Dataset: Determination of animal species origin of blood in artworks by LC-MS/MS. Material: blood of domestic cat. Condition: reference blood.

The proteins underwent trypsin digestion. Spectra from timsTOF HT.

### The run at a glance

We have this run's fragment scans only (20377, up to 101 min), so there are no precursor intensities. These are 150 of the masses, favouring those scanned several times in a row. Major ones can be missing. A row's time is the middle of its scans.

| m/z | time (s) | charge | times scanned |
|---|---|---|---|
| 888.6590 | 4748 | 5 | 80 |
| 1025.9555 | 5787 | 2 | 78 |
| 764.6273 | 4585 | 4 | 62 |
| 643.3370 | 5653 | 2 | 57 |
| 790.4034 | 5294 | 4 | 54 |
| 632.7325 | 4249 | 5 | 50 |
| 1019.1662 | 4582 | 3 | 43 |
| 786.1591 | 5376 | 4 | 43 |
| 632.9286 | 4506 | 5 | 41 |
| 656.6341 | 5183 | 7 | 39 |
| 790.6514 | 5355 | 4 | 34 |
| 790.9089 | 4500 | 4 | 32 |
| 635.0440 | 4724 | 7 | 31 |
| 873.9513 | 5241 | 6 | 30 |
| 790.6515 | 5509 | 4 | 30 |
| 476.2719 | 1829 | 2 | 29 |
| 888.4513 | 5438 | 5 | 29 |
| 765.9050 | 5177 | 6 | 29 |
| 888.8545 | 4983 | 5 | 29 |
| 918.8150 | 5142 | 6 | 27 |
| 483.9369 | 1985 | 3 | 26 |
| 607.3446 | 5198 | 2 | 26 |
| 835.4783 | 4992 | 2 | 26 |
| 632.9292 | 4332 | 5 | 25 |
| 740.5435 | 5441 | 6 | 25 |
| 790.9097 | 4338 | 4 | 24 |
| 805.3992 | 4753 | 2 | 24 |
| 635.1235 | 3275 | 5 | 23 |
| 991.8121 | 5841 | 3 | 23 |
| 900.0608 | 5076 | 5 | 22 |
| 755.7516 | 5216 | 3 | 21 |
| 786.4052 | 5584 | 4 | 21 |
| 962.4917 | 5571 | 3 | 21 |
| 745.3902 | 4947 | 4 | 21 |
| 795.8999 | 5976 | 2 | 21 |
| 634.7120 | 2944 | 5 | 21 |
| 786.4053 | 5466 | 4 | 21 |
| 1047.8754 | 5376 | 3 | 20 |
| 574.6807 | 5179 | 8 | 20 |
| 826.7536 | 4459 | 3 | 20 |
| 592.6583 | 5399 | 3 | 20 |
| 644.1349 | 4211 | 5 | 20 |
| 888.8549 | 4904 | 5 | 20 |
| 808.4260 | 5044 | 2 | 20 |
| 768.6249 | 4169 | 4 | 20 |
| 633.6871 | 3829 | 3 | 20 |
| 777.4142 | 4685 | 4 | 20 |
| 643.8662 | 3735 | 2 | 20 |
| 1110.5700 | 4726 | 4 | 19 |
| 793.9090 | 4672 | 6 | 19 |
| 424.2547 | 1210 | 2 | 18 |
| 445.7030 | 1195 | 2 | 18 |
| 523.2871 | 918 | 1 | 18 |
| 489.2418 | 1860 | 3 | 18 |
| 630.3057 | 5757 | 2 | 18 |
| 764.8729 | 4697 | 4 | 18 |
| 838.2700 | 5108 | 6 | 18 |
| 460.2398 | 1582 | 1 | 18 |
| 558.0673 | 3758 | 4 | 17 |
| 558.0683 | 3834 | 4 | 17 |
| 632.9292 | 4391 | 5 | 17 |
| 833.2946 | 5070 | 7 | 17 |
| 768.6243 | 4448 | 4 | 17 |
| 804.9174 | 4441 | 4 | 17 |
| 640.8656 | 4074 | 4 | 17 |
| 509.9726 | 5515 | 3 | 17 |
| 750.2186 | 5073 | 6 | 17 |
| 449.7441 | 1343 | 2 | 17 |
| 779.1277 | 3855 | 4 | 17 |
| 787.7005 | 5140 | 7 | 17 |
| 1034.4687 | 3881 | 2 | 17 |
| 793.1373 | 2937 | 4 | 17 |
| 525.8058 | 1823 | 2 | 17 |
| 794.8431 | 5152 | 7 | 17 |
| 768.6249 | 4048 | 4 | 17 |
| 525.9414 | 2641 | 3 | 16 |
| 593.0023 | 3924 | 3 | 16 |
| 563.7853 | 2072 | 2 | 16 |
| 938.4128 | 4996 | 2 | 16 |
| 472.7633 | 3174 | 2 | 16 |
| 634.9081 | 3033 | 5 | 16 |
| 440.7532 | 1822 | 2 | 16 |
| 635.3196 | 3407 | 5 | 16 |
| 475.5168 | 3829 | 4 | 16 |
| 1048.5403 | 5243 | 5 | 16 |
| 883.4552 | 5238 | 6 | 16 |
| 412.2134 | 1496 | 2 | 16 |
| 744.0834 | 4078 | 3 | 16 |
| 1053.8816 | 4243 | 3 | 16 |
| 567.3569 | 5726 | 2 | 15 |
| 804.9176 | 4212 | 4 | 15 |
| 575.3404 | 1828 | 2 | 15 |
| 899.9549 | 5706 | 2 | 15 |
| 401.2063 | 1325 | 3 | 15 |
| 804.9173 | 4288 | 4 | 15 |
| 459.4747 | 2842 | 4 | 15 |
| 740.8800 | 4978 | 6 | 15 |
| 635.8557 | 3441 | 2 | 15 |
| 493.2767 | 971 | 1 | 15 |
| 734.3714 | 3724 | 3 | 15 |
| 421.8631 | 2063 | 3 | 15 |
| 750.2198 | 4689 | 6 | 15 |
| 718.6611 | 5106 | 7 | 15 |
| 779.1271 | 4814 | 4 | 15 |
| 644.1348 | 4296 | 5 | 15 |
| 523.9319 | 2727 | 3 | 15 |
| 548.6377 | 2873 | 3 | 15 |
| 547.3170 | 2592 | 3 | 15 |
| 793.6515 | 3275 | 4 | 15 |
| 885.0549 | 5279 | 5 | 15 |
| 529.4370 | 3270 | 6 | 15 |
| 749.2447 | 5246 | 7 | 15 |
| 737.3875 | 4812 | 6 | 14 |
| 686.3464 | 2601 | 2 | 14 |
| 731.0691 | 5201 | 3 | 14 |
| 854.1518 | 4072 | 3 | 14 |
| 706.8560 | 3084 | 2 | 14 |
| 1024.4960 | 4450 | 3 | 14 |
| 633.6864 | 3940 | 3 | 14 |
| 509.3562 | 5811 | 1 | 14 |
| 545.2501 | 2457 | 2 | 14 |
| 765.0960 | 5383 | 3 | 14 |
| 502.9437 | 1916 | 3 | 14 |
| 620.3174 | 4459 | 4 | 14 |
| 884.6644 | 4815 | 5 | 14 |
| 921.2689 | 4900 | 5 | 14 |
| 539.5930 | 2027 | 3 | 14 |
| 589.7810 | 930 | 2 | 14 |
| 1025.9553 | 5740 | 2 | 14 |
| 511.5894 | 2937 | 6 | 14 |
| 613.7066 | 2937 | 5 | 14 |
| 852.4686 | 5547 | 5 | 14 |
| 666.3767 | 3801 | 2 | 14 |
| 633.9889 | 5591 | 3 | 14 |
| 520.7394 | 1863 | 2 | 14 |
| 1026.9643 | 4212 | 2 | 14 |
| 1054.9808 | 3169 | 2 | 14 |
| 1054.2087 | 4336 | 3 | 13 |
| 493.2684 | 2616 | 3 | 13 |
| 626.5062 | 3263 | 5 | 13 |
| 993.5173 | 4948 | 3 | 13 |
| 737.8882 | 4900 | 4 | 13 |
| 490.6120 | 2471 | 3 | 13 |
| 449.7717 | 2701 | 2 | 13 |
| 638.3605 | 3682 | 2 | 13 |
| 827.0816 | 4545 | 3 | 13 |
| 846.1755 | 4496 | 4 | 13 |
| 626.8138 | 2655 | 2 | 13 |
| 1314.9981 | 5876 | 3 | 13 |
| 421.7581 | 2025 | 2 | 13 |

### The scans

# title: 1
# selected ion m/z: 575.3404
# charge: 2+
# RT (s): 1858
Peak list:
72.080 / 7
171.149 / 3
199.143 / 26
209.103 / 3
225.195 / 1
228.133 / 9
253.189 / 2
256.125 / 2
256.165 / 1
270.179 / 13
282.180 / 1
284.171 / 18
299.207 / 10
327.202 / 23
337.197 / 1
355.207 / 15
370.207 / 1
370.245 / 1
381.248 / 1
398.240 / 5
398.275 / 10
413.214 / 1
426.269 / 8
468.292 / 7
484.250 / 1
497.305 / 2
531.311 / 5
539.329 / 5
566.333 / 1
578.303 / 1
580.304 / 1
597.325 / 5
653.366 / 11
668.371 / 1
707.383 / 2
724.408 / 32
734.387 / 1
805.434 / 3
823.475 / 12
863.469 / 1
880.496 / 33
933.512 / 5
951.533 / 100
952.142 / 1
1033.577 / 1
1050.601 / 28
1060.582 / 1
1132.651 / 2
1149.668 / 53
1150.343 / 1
Candidates, best first:
  VVAGVANALAHK - 99%
From: Hemoglobin subunit beta-A/B (HBB, P07412) (or a close relative)
Explained peaks:
y2 284.17
y3 355.21
y4 468.29
y5 539.33
y6 653.37
y7 724.41
y8 823.48
y9 880.50
y10 951.53
y11 1050.60
b2 199.14
b3 270.18
b4 327.20
b5 426.27
b6 497.31
y3-H2O 337.20
y7-NH3 707.38
y9-NH3 863.47
y11-NH3 1033.58
a2 171.15
a4 299.21
a5 398.28
precursor-H2O^2+ 566.33
precursor 1149.67
AH internal 209.10
VAG internal 228.13
ALA internal 256.17
ANAL internal 370.21
V immonium 72.08

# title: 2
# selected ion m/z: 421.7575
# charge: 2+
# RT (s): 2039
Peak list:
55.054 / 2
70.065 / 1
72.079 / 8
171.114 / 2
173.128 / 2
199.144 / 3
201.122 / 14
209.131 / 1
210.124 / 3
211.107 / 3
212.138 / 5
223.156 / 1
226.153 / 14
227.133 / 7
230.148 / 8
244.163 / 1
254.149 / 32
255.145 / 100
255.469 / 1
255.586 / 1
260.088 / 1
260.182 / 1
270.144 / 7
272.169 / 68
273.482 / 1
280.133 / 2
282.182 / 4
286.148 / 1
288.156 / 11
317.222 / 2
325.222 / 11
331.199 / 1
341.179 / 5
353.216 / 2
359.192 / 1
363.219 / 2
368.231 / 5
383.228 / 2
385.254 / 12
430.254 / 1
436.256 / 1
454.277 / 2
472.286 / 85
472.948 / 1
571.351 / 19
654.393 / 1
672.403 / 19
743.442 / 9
Candidates, best first:
  VATVSLPR - 99%
From: Trypsin (P00761, Sus scrofa)
Explained peaks:
y2 272.17
y3 385.25
y4 472.29
y6 672.40
y7 743.44
b2 171.11
b6 571.35
y2-NH3 255.15
y3-NH3 368.23
y4-H2O 454.28
y6-H2O 654.39
y7-H2O^2+ 363.22
b3-H2O 254.15
b4-H2O 353.22
a3 244.16
TV-CO internal 173.13
TV internal 201.12
TVS-H2O internal 270.14
TVS internal 288.16
ATVS internal 359.19
P immonium 70.07
V immonium 72.08

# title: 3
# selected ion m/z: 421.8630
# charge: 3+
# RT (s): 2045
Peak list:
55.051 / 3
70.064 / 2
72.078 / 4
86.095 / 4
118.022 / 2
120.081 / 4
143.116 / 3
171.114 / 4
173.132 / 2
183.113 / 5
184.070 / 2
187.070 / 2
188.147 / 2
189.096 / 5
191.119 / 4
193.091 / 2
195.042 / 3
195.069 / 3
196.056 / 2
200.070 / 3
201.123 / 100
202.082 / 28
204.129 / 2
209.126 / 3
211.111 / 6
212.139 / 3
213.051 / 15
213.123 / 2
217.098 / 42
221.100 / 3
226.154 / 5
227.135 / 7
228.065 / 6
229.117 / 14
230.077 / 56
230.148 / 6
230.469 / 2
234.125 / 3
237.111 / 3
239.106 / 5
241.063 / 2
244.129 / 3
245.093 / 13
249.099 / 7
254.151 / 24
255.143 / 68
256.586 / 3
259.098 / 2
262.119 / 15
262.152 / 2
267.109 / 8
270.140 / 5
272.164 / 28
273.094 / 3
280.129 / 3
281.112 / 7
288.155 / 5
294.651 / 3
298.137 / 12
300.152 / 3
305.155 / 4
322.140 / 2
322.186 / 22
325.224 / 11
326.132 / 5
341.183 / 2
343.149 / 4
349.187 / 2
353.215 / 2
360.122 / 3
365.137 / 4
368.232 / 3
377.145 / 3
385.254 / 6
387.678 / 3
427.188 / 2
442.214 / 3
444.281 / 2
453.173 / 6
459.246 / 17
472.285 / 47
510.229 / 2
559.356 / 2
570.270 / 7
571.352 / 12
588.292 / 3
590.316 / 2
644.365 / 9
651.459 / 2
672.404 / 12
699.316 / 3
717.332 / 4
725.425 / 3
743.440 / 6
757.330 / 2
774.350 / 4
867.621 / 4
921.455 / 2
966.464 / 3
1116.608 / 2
Candidates, best first:
  FNDLGEEHFR - 90%
From: Albumin (ALB, P49064)
Explained peaks:
y2 322.19
y3 459.25
y4 588.29
y4^2+ 294.65
y5 717.33
y6 774.35
y6^2+ 387.68
b2 262.12
b3 377.15
y2-NH3 305.16
y3-NH3 442.21
y4-H2O 570.27
y5-H2O 699.32
y6-NH3 757.33
b2-NH3 245.09
b3-NH3 360.12
a2 234.13
L/I immonium 86.10
F immonium 120.08
Looks chimeric with: VATVSLPR, charge 2, m/z 421.76; its peaks: b2 171.11, y3 385.25, y4 472.29, y5 571.35, y6 672.40, y7 743.44

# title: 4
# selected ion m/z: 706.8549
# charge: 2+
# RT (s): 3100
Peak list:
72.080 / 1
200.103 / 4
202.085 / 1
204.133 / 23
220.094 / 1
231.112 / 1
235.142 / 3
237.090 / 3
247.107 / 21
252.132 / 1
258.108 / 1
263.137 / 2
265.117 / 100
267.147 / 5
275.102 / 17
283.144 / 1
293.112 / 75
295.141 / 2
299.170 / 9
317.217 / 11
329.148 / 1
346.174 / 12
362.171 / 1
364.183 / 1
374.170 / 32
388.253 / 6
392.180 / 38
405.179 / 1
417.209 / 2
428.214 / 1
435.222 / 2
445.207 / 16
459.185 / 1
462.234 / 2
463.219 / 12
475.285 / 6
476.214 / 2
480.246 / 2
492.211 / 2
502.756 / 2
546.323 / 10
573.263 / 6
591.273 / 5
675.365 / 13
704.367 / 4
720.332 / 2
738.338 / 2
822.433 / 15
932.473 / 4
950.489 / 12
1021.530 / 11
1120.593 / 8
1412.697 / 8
Candidates, best first:
  EYVAQFEASALGK - 99%
From: Apolipoprotein A-I (APOA1, A0ABI7YH13)
Explained peaks:
y2 204.13
y3 317.22
y4 388.25
y5 475.29
y6 546.32
y7 675.37
y8 822.43
y9 950.49
y10 1021.53
y11 1120.59
b2 293.11
b3 392.18
b4 463.22
b5 591.27
b6 738.34
y9-H2O 932.47
y10-NH3^2+ 502.76
b2-H2O 275.10
b3-H2O 374.17
b4-H2O 445.21
b5-H2O 573.26
b6-H2O 720.33
a2 265.12
a3 364.18
a4 435.22
precursor 1412.70
AQ internal 200.10
YV-CO internal 235.14
YV internal 263.14
VAQ internal 299.17
YVAQ internal 462.23
AQFE internal 476.21
V immonium 72.08

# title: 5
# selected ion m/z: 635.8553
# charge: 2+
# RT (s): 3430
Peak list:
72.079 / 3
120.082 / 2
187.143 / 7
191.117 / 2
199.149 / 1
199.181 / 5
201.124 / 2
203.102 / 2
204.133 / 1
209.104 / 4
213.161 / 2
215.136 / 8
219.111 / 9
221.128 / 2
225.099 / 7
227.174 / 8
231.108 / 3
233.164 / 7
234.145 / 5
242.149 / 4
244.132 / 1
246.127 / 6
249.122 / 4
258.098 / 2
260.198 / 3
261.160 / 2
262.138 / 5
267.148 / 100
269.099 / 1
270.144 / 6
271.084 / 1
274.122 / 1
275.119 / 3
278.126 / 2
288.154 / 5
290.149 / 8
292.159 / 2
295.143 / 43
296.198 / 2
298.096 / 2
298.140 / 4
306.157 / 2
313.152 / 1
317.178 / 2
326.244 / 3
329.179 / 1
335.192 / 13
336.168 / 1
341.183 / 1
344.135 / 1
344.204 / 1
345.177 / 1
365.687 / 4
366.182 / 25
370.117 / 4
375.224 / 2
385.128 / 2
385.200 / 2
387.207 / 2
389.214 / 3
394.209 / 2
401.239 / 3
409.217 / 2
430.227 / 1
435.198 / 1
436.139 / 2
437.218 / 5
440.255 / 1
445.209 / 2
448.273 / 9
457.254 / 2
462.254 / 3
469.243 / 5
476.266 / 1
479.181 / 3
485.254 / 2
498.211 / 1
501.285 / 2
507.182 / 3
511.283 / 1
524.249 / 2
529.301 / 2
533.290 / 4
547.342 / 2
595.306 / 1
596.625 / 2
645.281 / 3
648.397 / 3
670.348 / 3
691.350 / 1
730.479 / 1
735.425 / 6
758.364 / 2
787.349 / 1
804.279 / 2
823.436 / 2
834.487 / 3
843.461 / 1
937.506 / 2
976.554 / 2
Candidates, best first:
  FFAAVSTVLTSK - 99%
From: Hemoglobin subunit alpha (HBA, P60529, Canis lupus) (or a close relative)
Explained peaks:
y2 234.15
y3 335.19
y4 448.27
y5 547.34
y6 648.40
y7 735.43
y8 834.49
y10 976.55
b2 295.14
b3 366.18
b4 437.22
b8 823.44
y3-H2O 317.18
a2 267.15
FA-CO internal 191.12
TV internal 201.12
VL internal 213.16
FA internal 219.11
AAV internal 242.15
VST-H2O internal 270.14
VST internal 288.15
FAA internal 290.15
STVL internal 401.24
V immonium 72.08
F immonium 120.08

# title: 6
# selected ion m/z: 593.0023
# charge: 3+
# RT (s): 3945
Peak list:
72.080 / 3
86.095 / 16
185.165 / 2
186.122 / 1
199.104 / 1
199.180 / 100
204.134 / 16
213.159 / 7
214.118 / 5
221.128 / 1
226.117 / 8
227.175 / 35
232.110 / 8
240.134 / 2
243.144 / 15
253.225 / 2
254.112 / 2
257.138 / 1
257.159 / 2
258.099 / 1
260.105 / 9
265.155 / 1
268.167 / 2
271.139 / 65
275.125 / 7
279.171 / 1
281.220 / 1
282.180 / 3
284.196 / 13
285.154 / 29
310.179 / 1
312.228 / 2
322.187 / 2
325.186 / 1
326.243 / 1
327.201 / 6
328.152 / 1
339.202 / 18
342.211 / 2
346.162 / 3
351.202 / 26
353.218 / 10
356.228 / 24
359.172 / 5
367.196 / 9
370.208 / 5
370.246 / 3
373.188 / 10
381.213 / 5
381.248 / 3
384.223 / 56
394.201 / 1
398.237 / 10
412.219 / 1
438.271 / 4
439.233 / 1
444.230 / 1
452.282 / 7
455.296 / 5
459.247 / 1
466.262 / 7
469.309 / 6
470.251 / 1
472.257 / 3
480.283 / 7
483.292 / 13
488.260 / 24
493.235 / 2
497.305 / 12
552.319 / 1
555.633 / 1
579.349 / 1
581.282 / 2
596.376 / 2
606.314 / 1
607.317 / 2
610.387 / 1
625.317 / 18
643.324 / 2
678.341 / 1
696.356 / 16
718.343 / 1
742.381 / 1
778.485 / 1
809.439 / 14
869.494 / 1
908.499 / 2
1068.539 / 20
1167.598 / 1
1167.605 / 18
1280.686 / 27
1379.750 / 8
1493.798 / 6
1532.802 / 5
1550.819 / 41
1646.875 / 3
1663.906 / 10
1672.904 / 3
Candidates, best first:
  LLGNVLVC[Carbamidomethyl]VLAHHFGK - 99%
From: Hemoglobin subunit beta (HBB, P60524, Canis lupus) (or a close relative)
Explained peaks:
y2 204.13
y3 351.20
y4 488.26
y5 625.32
y6 696.36
y7 809.44
y8 908.50
y9 1068.54
y10 1167.61
y11 1280.69
y12 1379.75
y13 1493.80
y14 1550.82
y15 1663.91
b2 227.18
b3 284.20
b4 398.24
b5 497.31
b6 610.39
b8 869.49
y2-H2O 186.12
y4-H2O 470.25
y15-NH3 1646.88
b4-NH3 381.21
b5-NH3 480.28
a2 199.18
a4 370.25
a5 469.31
VL-CO internal 185.17
VL internal 213.16
NV internal 214.12
VC[Carbamidomethyl]-CO internal 232.11
VC[Carbamidomethyl] internal 260.11
GNV internal 271.14
HH internal 275.13
LGN internal 285.15
VLV internal 312.23
LAH internal 322.19
NVL internal 327.20
AHH internal 346.16
VC[Carbamidomethyl]V internal 359.17
LVC[Carbamidomethyl] internal 373.19
LGNV internal 384.22
LAHH internal 459.25
VLVC[Carbamidomethyl] internal 472.26
V immonium 72.08
L/I immonium 86.10

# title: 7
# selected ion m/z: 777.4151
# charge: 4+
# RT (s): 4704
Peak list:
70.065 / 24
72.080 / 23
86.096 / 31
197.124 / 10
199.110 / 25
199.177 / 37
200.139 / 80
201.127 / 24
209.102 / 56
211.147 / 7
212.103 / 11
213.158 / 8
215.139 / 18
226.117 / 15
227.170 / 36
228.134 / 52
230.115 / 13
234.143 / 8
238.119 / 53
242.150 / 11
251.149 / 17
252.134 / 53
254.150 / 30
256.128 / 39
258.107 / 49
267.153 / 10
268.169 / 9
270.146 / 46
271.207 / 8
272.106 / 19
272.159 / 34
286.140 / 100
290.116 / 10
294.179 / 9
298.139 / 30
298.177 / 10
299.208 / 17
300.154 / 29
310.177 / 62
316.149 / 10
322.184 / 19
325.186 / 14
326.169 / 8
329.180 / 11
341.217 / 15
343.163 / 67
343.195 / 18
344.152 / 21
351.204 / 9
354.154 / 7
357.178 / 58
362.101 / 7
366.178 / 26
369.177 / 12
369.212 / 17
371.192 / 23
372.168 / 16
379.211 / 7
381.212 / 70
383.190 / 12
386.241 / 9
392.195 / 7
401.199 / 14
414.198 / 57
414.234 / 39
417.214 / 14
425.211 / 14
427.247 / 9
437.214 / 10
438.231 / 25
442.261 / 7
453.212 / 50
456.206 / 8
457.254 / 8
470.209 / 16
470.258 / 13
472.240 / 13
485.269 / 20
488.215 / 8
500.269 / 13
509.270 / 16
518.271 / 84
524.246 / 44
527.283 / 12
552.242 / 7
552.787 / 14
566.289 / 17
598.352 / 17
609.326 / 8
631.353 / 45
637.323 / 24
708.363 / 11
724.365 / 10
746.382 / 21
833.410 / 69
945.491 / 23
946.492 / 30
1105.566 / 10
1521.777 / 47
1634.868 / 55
Candidates, best first:
  KVADALTTAVAHLDDLPSALSALSDLHAYK - 99%
From: Hemoglobin subunit alpha1 (HBQ1, A0A5B8JID5, Canis lupus) (or a close relative)
Explained peaks:
y2 310.18
y3 381.21
y4 518.27
y5 631.35
y6 746.38
y7 833.41
y7^2+ 417.21
y8 946.49
y9^2+ 509.27
y10^2+ 552.79
y11^2+ 609.33
b3 299.21
b4 414.23
b5 485.27
b6 598.35
b15 1521.78
b16 1634.87
b19^2+ 945.49
y9-H2O^2+ 500.27
b2-NH3 211.15
b4-NH3^2+ 199.11
b9-H2O^2+ 427.25
a4 386.24
PSA-H2O internal 238.12
AVA internal 242.15
TAV-H2O internal 254.15
PSA internal 256.13
ADA internal 258.11
TAV internal 272.16
VAD internal 286.14
LSD-H2O internal 298.14
LPS internal 298.18
DAL internal 300.15
LSD internal 316.15
AHL internal 322.18
DLP internal 326.17
TAVA internal 343.20
VADA internal 357.18
HLD internal 366.18
LPSA internal 369.21
ADAL internal 371.19
HAY internal 372.17
DALT internal 401.20
AHLD internal 437.21
PSALSA internal 527.28
P immonium 70.07
V immonium 72.08
L/I immonium 86.10

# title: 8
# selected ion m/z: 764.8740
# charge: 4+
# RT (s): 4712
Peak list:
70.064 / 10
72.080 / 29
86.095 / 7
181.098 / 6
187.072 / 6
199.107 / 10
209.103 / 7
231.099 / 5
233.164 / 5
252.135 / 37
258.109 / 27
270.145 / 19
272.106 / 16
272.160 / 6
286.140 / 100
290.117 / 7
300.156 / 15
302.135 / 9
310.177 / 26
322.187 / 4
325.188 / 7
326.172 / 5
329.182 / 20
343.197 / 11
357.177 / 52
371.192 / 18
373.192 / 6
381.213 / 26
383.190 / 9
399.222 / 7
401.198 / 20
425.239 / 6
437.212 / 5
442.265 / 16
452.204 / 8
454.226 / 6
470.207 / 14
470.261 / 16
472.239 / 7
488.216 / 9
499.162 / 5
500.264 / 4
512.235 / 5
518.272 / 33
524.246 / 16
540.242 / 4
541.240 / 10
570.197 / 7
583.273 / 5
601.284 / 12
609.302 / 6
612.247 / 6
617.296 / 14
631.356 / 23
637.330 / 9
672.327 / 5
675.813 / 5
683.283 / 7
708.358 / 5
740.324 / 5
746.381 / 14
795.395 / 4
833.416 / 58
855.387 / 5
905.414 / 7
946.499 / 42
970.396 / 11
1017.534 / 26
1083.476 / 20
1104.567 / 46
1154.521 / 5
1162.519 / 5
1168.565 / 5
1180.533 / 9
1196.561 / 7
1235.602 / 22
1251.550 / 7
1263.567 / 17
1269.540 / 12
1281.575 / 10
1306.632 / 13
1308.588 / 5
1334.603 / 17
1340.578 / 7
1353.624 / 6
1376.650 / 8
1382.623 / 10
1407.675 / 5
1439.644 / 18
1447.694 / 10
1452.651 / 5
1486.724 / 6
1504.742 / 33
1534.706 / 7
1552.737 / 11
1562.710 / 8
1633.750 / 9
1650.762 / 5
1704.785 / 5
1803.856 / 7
Candidates, best first:
  VADALTQ[Deamidated]AVAHMDDLPTAMSALSDLHAYK - 80%
  VADALTQAVAHMDDLPTAMSALSDLHAYK via the M+1 peak - 10%
Deamidation and a 13C precursor both add about 1 Da.
From: Hemoglobin subunit alpha (HBA, P07405) (or a close relative)
Explained peaks (top candidate):
y2 310.18
y3 381.21
y4 518.27
y5 631.36
y6 746.38
y7 833.42
y8 946.50
y9 1017.53
y10 1104.57
y11 1235.60
y12 1306.63
y14 1504.74
b3 286.14
b4 357.18
b5 470.26
b14 1439.64
b15 1552.74
y9-H2O^2+ 500.26
y11-H2O^2+ 609.30
y14-H2O 1486.72
b15-H2O 1534.71
b18-H2O 1803.86
a4 329.18
a5 442.27
PT-H2O internal 181.10
AD internal 187.07
PT internal 199.11
AH internal 209.10
TQ[Deamidated] internal 231.10
PTA-H2O internal 252.14
ADA internal 258.11
PTA internal 270.15
AMS-H2O internal 272.11
SAL internal 272.16
AMS internal 290.12
DAL internal 300.16
TQ[Deamidated]A internal 302.14
LHA internal 322.19
DLP internal 326.17
ADAL internal 371.19
DLHA internal 437.21
PTAMS internal 488.22
HMDD internal 499.16
P immonium 70.06
V immonium 72.08
L/I immonium 86.10

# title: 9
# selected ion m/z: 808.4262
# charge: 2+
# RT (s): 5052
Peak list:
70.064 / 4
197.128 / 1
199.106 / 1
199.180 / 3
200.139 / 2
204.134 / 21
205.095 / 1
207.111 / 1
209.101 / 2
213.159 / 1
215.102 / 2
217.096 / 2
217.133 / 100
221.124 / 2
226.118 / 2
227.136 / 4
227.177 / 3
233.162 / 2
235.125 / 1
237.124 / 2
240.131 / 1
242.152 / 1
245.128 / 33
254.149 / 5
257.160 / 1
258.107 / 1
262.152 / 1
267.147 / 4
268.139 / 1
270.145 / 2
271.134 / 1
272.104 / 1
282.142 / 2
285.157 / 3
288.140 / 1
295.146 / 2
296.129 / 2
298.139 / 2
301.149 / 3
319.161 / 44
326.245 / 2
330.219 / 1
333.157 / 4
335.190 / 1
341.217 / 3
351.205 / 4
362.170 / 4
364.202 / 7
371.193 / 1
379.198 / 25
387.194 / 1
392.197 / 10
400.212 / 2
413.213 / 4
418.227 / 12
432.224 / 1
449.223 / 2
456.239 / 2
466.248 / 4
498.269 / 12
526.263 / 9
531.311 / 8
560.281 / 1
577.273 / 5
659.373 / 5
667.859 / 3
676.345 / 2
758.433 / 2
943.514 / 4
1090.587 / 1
Candidates, best first:
  [Gln->pyro-Glu]-QGIPFFGQVQLVDGK - 99%
From: Alpha-2-macroglobulin (A2M, A0ABI7YCN6)
Explained peaks:
y2 204.13
y3 319.16
y4 418.23
y5 531.31
y6 659.37
y7 758.43
y9 943.51
y10 1090.59
y12^2+ 667.86
b3 282.14
b4 379.20
b5 526.26
y3-H2O 301.15
y4-H2O 400.21
b4-NH3 362.17
a3 254.15
a5 498.27
GQV internal 285.16
FGQ internal 333.16
VQL internal 341.22
PFF internal 392.20
GQVQ internal 413.21
FGQV internal 432.22
PFFGQ internal 577.27
PFFGQV internal 676.35
P immonium 70.06

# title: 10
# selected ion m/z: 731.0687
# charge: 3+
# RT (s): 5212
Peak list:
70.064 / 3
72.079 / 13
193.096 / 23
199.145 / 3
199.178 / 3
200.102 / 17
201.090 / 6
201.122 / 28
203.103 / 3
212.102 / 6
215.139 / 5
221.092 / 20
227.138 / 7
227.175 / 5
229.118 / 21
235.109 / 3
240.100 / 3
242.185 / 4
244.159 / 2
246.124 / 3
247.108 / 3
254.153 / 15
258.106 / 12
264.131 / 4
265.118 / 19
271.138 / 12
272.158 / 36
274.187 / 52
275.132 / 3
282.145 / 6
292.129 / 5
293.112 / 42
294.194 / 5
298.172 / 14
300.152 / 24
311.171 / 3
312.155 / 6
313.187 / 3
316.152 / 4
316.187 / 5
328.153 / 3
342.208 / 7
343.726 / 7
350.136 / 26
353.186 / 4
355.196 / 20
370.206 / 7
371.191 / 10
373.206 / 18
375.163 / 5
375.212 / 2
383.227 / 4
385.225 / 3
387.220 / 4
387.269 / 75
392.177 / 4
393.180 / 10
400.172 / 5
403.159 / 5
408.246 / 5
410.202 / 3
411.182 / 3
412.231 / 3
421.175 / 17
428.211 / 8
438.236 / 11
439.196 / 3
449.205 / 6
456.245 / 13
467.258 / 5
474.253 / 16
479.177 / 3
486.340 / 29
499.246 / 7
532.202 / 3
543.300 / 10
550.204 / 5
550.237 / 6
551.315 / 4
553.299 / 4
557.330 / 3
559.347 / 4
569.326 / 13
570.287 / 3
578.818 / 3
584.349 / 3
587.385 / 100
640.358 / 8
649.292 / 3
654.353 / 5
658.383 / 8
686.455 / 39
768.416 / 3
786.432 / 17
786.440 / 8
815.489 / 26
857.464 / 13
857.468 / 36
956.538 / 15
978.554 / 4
Candidates, best first:
  TGLTTLAQAVEAGYEVTVLVR - 99%
From: NAD(P)-binding domain-containing protein (BLVRB, A0ABI8AMI3)
Explained peaks:
y2 274.19
y3 387.27
y4 486.34
y5 587.39
y5^2+ 294.19
y6 686.46
y6^2+ 343.73
y7 815.49
y7^2+ 408.25
y8 978.55
b3 272.16
b4 373.21
b5 474.25
b7 658.38
b8 786.43
b9 857.47
b10 956.54
b3-H2O 254.15
b4-H2O 355.20
b5-H2O 456.25
b6-H2O 569.33
b7-H2O 640.36
b8-H2O 768.42
GY-CO internal 193.10
AQ internal 200.10
VT internal 201.12
TT internal 203.10
LT internal 215.14
GY internal 221.09
VE internal 229.12
EAG internal 258.11
YE-CO internal 265.12
AQA internal 271.14
AVE-H2O internal 282.15
AGY internal 292.13
YE internal 293.11
LTT-H2O internal 298.17
AVE internal 300.15
LAQ internal 313.19
LTT internal 316.19
AQAV internal 370.21
AVEA internal 371.19
TTLA internal 387.22
YEV internal 392.18
QAVE internal 428.21
V immonium 72.08

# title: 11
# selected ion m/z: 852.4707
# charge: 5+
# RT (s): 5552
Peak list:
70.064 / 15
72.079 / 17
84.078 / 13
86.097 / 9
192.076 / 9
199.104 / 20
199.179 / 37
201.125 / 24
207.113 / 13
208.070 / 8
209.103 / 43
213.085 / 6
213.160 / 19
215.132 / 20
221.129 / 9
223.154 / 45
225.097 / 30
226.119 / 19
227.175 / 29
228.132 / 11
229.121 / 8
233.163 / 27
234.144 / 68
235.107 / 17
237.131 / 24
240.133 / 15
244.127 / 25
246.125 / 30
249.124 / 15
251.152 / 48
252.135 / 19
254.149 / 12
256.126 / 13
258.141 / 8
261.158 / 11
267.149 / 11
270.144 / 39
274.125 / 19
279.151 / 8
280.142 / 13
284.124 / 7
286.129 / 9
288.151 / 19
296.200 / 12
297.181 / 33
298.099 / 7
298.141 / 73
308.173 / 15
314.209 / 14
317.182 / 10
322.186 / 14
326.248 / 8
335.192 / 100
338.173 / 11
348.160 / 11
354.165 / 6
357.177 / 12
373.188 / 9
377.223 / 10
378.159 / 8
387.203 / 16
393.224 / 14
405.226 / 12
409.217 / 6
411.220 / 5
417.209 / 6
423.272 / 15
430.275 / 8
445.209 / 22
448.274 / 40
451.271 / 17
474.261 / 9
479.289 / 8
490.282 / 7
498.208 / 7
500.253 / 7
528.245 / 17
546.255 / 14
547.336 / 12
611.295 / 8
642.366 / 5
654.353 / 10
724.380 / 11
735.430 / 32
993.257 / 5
Candidates, best first:
  LLSHC[Carbamidomethyl]LLVTLAAHLPAEFTPAVHASLDKFLASVSTVLTSK - 90%
From: Hemoglobin subunit alpha (HBA1, P69905, Homo sapiens) (or a close relative)
Explained peaks:
y2 234.14
y3 335.19
y4 448.27
y5 547.34
y7 735.43
b2 227.18
b3 314.21
b4 451.27
b5 611.30
b6 724.38
y3-H2O 317.18
b3-H2O 296.20
a2 199.18
a4 423.27
TPA-H2O internal 252.14
TPA internal 270.14
AAH internal 280.14
PAE internal 298.14
AVH internal 308.17
AHL internal 322.19
C[Carbamidomethyl]LL internal 387.20
LAAH internal 393.22
PAVH internal 405.23
HASL internal 409.22
LPAE internal 411.22
PAEF internal 445.21
PAEFT internal 546.26
P immonium 70.06
V immonium 72.08
L/I immonium 86.10

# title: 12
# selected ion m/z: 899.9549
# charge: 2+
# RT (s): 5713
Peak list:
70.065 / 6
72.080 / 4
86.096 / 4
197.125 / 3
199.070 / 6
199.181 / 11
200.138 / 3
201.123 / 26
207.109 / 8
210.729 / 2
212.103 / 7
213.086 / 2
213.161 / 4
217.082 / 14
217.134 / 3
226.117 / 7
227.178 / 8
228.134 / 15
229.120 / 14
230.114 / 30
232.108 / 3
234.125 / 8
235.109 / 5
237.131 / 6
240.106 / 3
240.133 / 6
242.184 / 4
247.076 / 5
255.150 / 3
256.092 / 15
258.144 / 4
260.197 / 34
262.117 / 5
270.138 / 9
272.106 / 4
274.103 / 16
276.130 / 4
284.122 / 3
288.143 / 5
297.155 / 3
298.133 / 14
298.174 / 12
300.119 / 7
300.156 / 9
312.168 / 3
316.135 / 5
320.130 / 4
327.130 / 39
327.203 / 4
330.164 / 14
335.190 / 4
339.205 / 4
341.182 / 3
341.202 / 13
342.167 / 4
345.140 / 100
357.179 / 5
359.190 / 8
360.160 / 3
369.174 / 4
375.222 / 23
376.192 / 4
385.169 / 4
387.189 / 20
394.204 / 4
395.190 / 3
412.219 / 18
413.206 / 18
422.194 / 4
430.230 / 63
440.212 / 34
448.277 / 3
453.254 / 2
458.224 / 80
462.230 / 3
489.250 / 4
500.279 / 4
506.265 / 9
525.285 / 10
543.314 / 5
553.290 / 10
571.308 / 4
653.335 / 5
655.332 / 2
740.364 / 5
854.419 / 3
Candidates, best first:
  AGTDLLNFLSNFMDLK - 98%
From: Apolipoprotein A-II (APOA2, E2RAK7, Canis lupus)
Explained peaks:
y2 260.20
y3 375.22
y4 506.27
y5 653.34
b3 230.11
b4 345.14
b5 458.22
b6 571.31
y2-H2O 242.18
b3-H2O 212.10
b4-H2O 327.13
b5-H2O 440.21
b6-H2O 553.29
a5 430.23
a6 543.31
TD-H2O internal 199.07
LN-CO internal 200.14
LS internal 201.12
TD internal 217.08
LN internal 228.13
DL internal 229.12
NF-CO internal 234.13
MD internal 247.08
GTD-H2O internal 256.09
NF internal 262.12
GTD internal 274.10
TDL internal 330.16
MDL internal 360.16
GTDL internal 387.19
L/I immonium 86.10

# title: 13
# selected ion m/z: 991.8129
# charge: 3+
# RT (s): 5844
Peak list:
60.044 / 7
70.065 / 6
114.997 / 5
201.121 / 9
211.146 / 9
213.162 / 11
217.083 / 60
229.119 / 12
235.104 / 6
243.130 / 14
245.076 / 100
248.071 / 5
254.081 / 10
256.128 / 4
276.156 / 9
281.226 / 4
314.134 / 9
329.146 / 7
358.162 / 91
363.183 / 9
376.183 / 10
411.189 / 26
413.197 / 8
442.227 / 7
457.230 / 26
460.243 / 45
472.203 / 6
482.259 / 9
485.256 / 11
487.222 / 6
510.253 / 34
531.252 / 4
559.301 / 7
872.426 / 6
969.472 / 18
Candidates, best first:
  DELVDNLEEFLDC[Carbamidomethyl]SLVLPPSEVPSEK - 90%
From: Anion exchange protein (SLC4A1, A0ABI7ZBZ1)
Explained peaks:
y2 276.16
y3 363.18
y4 460.24
y5 559.30
y8 872.43
y9 969.47
y9^2+ 485.26
b2 245.08
b3 358.16
b4 457.23
y4-H2O 442.23
a2 217.08
SL internal 201.12
LD internal 229.12
C[Carbamidomethyl]S internal 248.07
PSE internal 314.13
VDN internal 329.15
FLD internal 376.18
PPSE internal 411.19
DNLE internal 472.20
PPSEV internal 510.25
S immonium 60.04
P immonium 70.07

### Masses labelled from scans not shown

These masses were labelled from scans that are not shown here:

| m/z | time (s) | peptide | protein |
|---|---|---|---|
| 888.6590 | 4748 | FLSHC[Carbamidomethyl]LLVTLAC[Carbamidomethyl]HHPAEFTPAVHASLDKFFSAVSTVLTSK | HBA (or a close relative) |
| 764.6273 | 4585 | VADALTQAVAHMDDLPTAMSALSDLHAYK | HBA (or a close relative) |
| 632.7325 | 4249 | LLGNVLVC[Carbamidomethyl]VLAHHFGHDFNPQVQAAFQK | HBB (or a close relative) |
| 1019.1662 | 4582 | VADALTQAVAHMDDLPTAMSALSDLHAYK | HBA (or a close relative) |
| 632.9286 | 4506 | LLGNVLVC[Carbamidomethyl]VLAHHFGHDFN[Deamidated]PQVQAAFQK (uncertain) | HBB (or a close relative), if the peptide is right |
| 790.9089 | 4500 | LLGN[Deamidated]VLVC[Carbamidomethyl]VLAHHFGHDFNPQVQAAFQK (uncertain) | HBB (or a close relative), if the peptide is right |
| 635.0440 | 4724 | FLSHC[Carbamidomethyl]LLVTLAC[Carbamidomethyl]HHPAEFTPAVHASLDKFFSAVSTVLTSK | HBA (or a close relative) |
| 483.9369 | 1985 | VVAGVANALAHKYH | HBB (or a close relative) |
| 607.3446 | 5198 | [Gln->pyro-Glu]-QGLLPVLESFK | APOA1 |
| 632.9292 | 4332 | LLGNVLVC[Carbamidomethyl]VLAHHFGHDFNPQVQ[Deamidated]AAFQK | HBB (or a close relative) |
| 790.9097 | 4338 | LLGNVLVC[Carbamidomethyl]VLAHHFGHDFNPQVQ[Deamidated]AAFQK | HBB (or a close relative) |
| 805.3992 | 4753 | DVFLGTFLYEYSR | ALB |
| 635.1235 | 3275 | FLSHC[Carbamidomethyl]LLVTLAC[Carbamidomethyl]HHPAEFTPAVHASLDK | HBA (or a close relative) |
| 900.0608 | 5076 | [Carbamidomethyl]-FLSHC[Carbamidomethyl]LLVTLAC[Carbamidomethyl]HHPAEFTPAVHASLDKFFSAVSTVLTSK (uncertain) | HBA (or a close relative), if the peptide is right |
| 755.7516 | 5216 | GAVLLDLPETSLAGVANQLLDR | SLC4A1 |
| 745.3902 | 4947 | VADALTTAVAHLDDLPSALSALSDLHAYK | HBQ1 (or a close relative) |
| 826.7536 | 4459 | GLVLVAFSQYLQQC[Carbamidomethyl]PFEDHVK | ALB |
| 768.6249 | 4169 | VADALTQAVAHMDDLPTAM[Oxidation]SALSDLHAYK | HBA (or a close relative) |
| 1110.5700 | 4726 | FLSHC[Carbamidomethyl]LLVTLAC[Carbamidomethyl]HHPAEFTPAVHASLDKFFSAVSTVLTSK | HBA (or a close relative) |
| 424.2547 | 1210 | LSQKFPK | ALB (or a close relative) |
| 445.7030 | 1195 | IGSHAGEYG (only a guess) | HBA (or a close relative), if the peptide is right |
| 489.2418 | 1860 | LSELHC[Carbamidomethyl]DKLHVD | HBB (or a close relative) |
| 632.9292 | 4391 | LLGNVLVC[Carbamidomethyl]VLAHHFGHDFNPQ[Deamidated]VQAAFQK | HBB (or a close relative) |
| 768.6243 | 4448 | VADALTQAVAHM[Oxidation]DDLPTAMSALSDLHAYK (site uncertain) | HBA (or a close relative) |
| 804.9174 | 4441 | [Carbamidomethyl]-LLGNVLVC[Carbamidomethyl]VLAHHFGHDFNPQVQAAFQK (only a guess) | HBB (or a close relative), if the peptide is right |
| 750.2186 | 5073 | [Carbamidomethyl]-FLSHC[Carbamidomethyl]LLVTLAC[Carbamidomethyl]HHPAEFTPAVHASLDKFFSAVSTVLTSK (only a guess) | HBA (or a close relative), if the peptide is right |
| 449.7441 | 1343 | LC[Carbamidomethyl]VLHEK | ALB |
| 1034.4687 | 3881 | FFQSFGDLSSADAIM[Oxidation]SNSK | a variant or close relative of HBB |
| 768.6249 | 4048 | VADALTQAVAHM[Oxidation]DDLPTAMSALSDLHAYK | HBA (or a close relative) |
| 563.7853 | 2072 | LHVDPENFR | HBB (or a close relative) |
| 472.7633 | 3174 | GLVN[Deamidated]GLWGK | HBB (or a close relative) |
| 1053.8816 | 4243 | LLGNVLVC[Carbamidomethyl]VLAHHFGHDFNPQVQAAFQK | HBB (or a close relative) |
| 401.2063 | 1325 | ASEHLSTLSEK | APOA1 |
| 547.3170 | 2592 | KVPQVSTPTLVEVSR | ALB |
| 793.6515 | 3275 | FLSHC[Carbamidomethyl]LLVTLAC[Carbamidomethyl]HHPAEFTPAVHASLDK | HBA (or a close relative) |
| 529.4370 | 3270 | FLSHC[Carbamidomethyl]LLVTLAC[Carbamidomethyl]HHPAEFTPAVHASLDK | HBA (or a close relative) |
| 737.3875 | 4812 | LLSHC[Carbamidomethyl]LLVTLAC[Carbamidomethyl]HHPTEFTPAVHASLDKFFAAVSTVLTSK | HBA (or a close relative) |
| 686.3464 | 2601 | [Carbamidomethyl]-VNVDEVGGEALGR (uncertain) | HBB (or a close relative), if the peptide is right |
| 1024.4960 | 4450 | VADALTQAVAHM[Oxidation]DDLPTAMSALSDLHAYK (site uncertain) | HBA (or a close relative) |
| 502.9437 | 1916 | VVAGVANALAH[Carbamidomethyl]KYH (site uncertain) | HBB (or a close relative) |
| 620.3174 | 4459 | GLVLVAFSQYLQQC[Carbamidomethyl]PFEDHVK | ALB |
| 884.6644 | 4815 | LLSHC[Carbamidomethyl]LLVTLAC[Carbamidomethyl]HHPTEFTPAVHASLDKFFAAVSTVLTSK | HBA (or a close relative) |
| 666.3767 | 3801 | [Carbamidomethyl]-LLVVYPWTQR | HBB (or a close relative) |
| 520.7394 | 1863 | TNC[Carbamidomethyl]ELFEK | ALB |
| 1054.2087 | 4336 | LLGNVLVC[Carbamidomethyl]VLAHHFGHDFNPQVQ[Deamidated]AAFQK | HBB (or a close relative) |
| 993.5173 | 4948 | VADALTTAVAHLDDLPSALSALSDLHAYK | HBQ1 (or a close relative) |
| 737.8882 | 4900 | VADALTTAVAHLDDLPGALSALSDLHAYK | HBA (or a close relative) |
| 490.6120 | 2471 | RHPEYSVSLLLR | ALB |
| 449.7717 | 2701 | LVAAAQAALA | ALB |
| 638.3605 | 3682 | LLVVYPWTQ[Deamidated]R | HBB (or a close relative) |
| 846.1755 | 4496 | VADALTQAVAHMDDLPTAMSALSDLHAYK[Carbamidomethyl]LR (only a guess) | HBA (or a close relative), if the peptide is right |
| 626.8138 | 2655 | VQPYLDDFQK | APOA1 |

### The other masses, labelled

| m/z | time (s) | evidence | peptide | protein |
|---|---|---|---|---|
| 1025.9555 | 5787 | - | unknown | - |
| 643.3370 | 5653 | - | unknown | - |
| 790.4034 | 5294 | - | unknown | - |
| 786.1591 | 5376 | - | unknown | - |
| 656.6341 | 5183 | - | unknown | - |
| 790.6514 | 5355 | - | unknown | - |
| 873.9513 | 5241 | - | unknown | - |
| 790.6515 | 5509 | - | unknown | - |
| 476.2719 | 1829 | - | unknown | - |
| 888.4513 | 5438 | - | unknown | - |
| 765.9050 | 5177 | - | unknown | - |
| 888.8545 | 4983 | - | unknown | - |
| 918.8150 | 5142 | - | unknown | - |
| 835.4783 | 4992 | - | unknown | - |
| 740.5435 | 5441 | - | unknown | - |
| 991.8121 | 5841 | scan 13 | DELVDNLEEFLDC[Carbamidomethyl]SLVLPPSEVPSEK | SLC4A1 |
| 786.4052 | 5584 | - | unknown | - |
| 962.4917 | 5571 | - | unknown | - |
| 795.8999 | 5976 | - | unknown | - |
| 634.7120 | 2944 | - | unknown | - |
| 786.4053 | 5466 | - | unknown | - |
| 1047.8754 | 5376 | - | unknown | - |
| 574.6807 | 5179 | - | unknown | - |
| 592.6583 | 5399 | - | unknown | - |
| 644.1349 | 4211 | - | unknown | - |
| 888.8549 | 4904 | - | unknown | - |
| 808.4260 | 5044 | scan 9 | [Gln->pyro-Glu]-QGIPFFGQVQLVDGK | A2M |
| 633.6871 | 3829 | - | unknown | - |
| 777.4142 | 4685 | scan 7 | KVADALTTAVAHLDDLPSALSALSDLHAYK | HBQ1 (or a close relative) |
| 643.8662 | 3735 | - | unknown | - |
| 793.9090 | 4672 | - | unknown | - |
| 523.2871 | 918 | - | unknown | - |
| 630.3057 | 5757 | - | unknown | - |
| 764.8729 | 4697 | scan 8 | VADALTQ[Deamidated]AVAHMDDLPTAMSALSDLHAYK (uncertain) | HBA (or a close relative) |
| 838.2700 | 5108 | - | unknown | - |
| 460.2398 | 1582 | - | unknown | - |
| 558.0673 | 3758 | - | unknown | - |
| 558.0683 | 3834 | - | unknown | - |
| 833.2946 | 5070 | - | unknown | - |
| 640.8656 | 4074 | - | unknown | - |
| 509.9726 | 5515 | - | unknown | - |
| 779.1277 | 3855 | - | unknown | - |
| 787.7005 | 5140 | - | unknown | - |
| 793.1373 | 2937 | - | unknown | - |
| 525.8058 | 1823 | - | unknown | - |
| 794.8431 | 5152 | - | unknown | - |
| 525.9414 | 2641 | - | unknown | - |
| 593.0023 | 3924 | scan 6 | LLGNVLVC[Carbamidomethyl]VLAHHFGK | HBB (or a close relative) |
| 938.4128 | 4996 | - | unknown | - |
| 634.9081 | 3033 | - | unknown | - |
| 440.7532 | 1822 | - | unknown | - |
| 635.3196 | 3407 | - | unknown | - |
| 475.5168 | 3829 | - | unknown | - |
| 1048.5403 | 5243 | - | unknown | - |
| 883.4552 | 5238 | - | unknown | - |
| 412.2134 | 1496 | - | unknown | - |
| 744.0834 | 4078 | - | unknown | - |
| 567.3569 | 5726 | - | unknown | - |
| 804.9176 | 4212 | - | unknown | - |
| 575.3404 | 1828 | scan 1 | VVAGVANALAHK | HBB (or a close relative) |
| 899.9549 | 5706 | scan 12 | AGTDLLNFLSNFMDLK | APOA2 |
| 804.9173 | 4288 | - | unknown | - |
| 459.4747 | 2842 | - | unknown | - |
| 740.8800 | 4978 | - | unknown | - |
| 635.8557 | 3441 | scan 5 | FFAAVSTVLTSK | HBA (or a close relative) |
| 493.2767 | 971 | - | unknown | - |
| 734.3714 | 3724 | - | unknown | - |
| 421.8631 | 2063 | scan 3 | FNDLGEEHFR | ALB |
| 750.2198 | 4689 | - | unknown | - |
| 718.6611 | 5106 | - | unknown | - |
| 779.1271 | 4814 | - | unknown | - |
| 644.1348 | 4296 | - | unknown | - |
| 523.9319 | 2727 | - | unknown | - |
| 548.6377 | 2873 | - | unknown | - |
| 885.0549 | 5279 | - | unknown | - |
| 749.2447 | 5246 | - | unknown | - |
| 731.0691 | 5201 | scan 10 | TGLTTLAQAVEAGYEVTVLVR | BLVRB |
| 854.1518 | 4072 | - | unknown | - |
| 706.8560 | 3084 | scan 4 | EYVAQFEASALGK | APOA1 |
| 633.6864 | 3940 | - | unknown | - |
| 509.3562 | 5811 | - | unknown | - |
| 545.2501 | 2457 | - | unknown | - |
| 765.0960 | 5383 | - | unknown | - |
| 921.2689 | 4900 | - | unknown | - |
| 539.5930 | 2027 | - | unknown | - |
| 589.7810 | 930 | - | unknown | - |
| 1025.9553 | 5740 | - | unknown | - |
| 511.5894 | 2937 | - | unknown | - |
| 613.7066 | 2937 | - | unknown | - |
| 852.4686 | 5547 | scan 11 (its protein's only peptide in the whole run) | LLSHC[Carbamidomethyl]LLVTLAAHLPAEFTPAVHASLDKFLASVSTVLTSK | HBA1 (or a close relative) (rests on one peptide) |
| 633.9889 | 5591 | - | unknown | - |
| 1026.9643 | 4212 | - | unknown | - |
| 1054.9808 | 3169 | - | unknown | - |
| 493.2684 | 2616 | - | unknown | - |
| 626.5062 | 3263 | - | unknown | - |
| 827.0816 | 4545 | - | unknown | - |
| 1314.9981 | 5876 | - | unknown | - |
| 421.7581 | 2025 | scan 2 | VATVSLPR | Trypsin (P00761) |

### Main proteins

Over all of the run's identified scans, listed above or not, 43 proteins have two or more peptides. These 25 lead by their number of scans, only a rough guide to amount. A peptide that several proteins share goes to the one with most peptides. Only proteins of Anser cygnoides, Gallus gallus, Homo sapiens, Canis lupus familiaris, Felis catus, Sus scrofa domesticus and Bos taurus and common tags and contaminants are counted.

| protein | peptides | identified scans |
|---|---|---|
| Hemoglobin subunit beta-A/B (HBB, P07412) | 80 | 1157 |
| Hemoglobin subunit alpha (HBA, P07405) | 52 | 924 |
| Albumin (ALB, P49064) | 41 | 394 |
| Apolipoprotein A-I (APOA1, A0ABI7YH13) | 28 | 213 |
| Alpha-2-macroglobulin (A2M, A0ABI7YCN6) | 26 | 110 |
| Hemoglobin subunit alpha (HBA, P60529, Canis lupus) | 8 | 98 |
| Anion exchange protein (SLC4A1, A0ABI7ZBZ1) | 12 | 87 |
| Carbonic anhydrase (CA2, A0ABI7XXV4) | 13 | 72 |
| Peroxiredoxin-2 (PRDX2, A0ABI8ARQ5) | 9 | 55 |
| Hemoglobin subunit beta (HBB, P60524, Canis lupus) | 4 | 39 |
| IgG constant region (A0A291NHG6) | 7 | 32 |
| Hemoglobin subunit alpha1 (HBQ1, A0A5B8JID5, Canis lupus) | 2 | 31 |
| NAD(P)-binding domain-containing protein (BLVRB, A0ABI8AMX9) | 5 | 19 |
| Vitamin D-binding protein (GC, A0ABI7XRM3) | 4 | 18 |
| Apolipoprotein A-II (APOA2, E2RAK7, Canis lupus) | 3 | 18 |
| NAD(P)-binding domain-containing protein (BLVRB, A0ABI8AMI3) | 2 | 17 |
| Actin, cytoplasmic 1 (ACTB, O18840, Canis lupus) (or a close relative) | 4 | 14 |
| Ig-like domain-containing protein (A0ABI7XRB3) | 4 | 14 |
| Trypsin (P00761, Sus scrofa) | 3 | 14 |
| Globin domain-containing protein (A0A8C0S7S7, Canis lupus) | 2 | 14 |
| Pregnancy zone protein-like (PZP, A0ABI7YCX2) | 6 | 13 |
| Ig-like domain-containing protein (A1BG, A0ABI8APP3) | 4 | 13 |
| Fibrinogen alpha chain (FGA, A0ABI7Z0H7) | 8 | 12 |
| Apolipoprotein A-IV (APOA4, M3W955) | 6 | 11 |
| Spectrin beta chain (SPTB, A0ABI8ABE0) | 5 | 11 |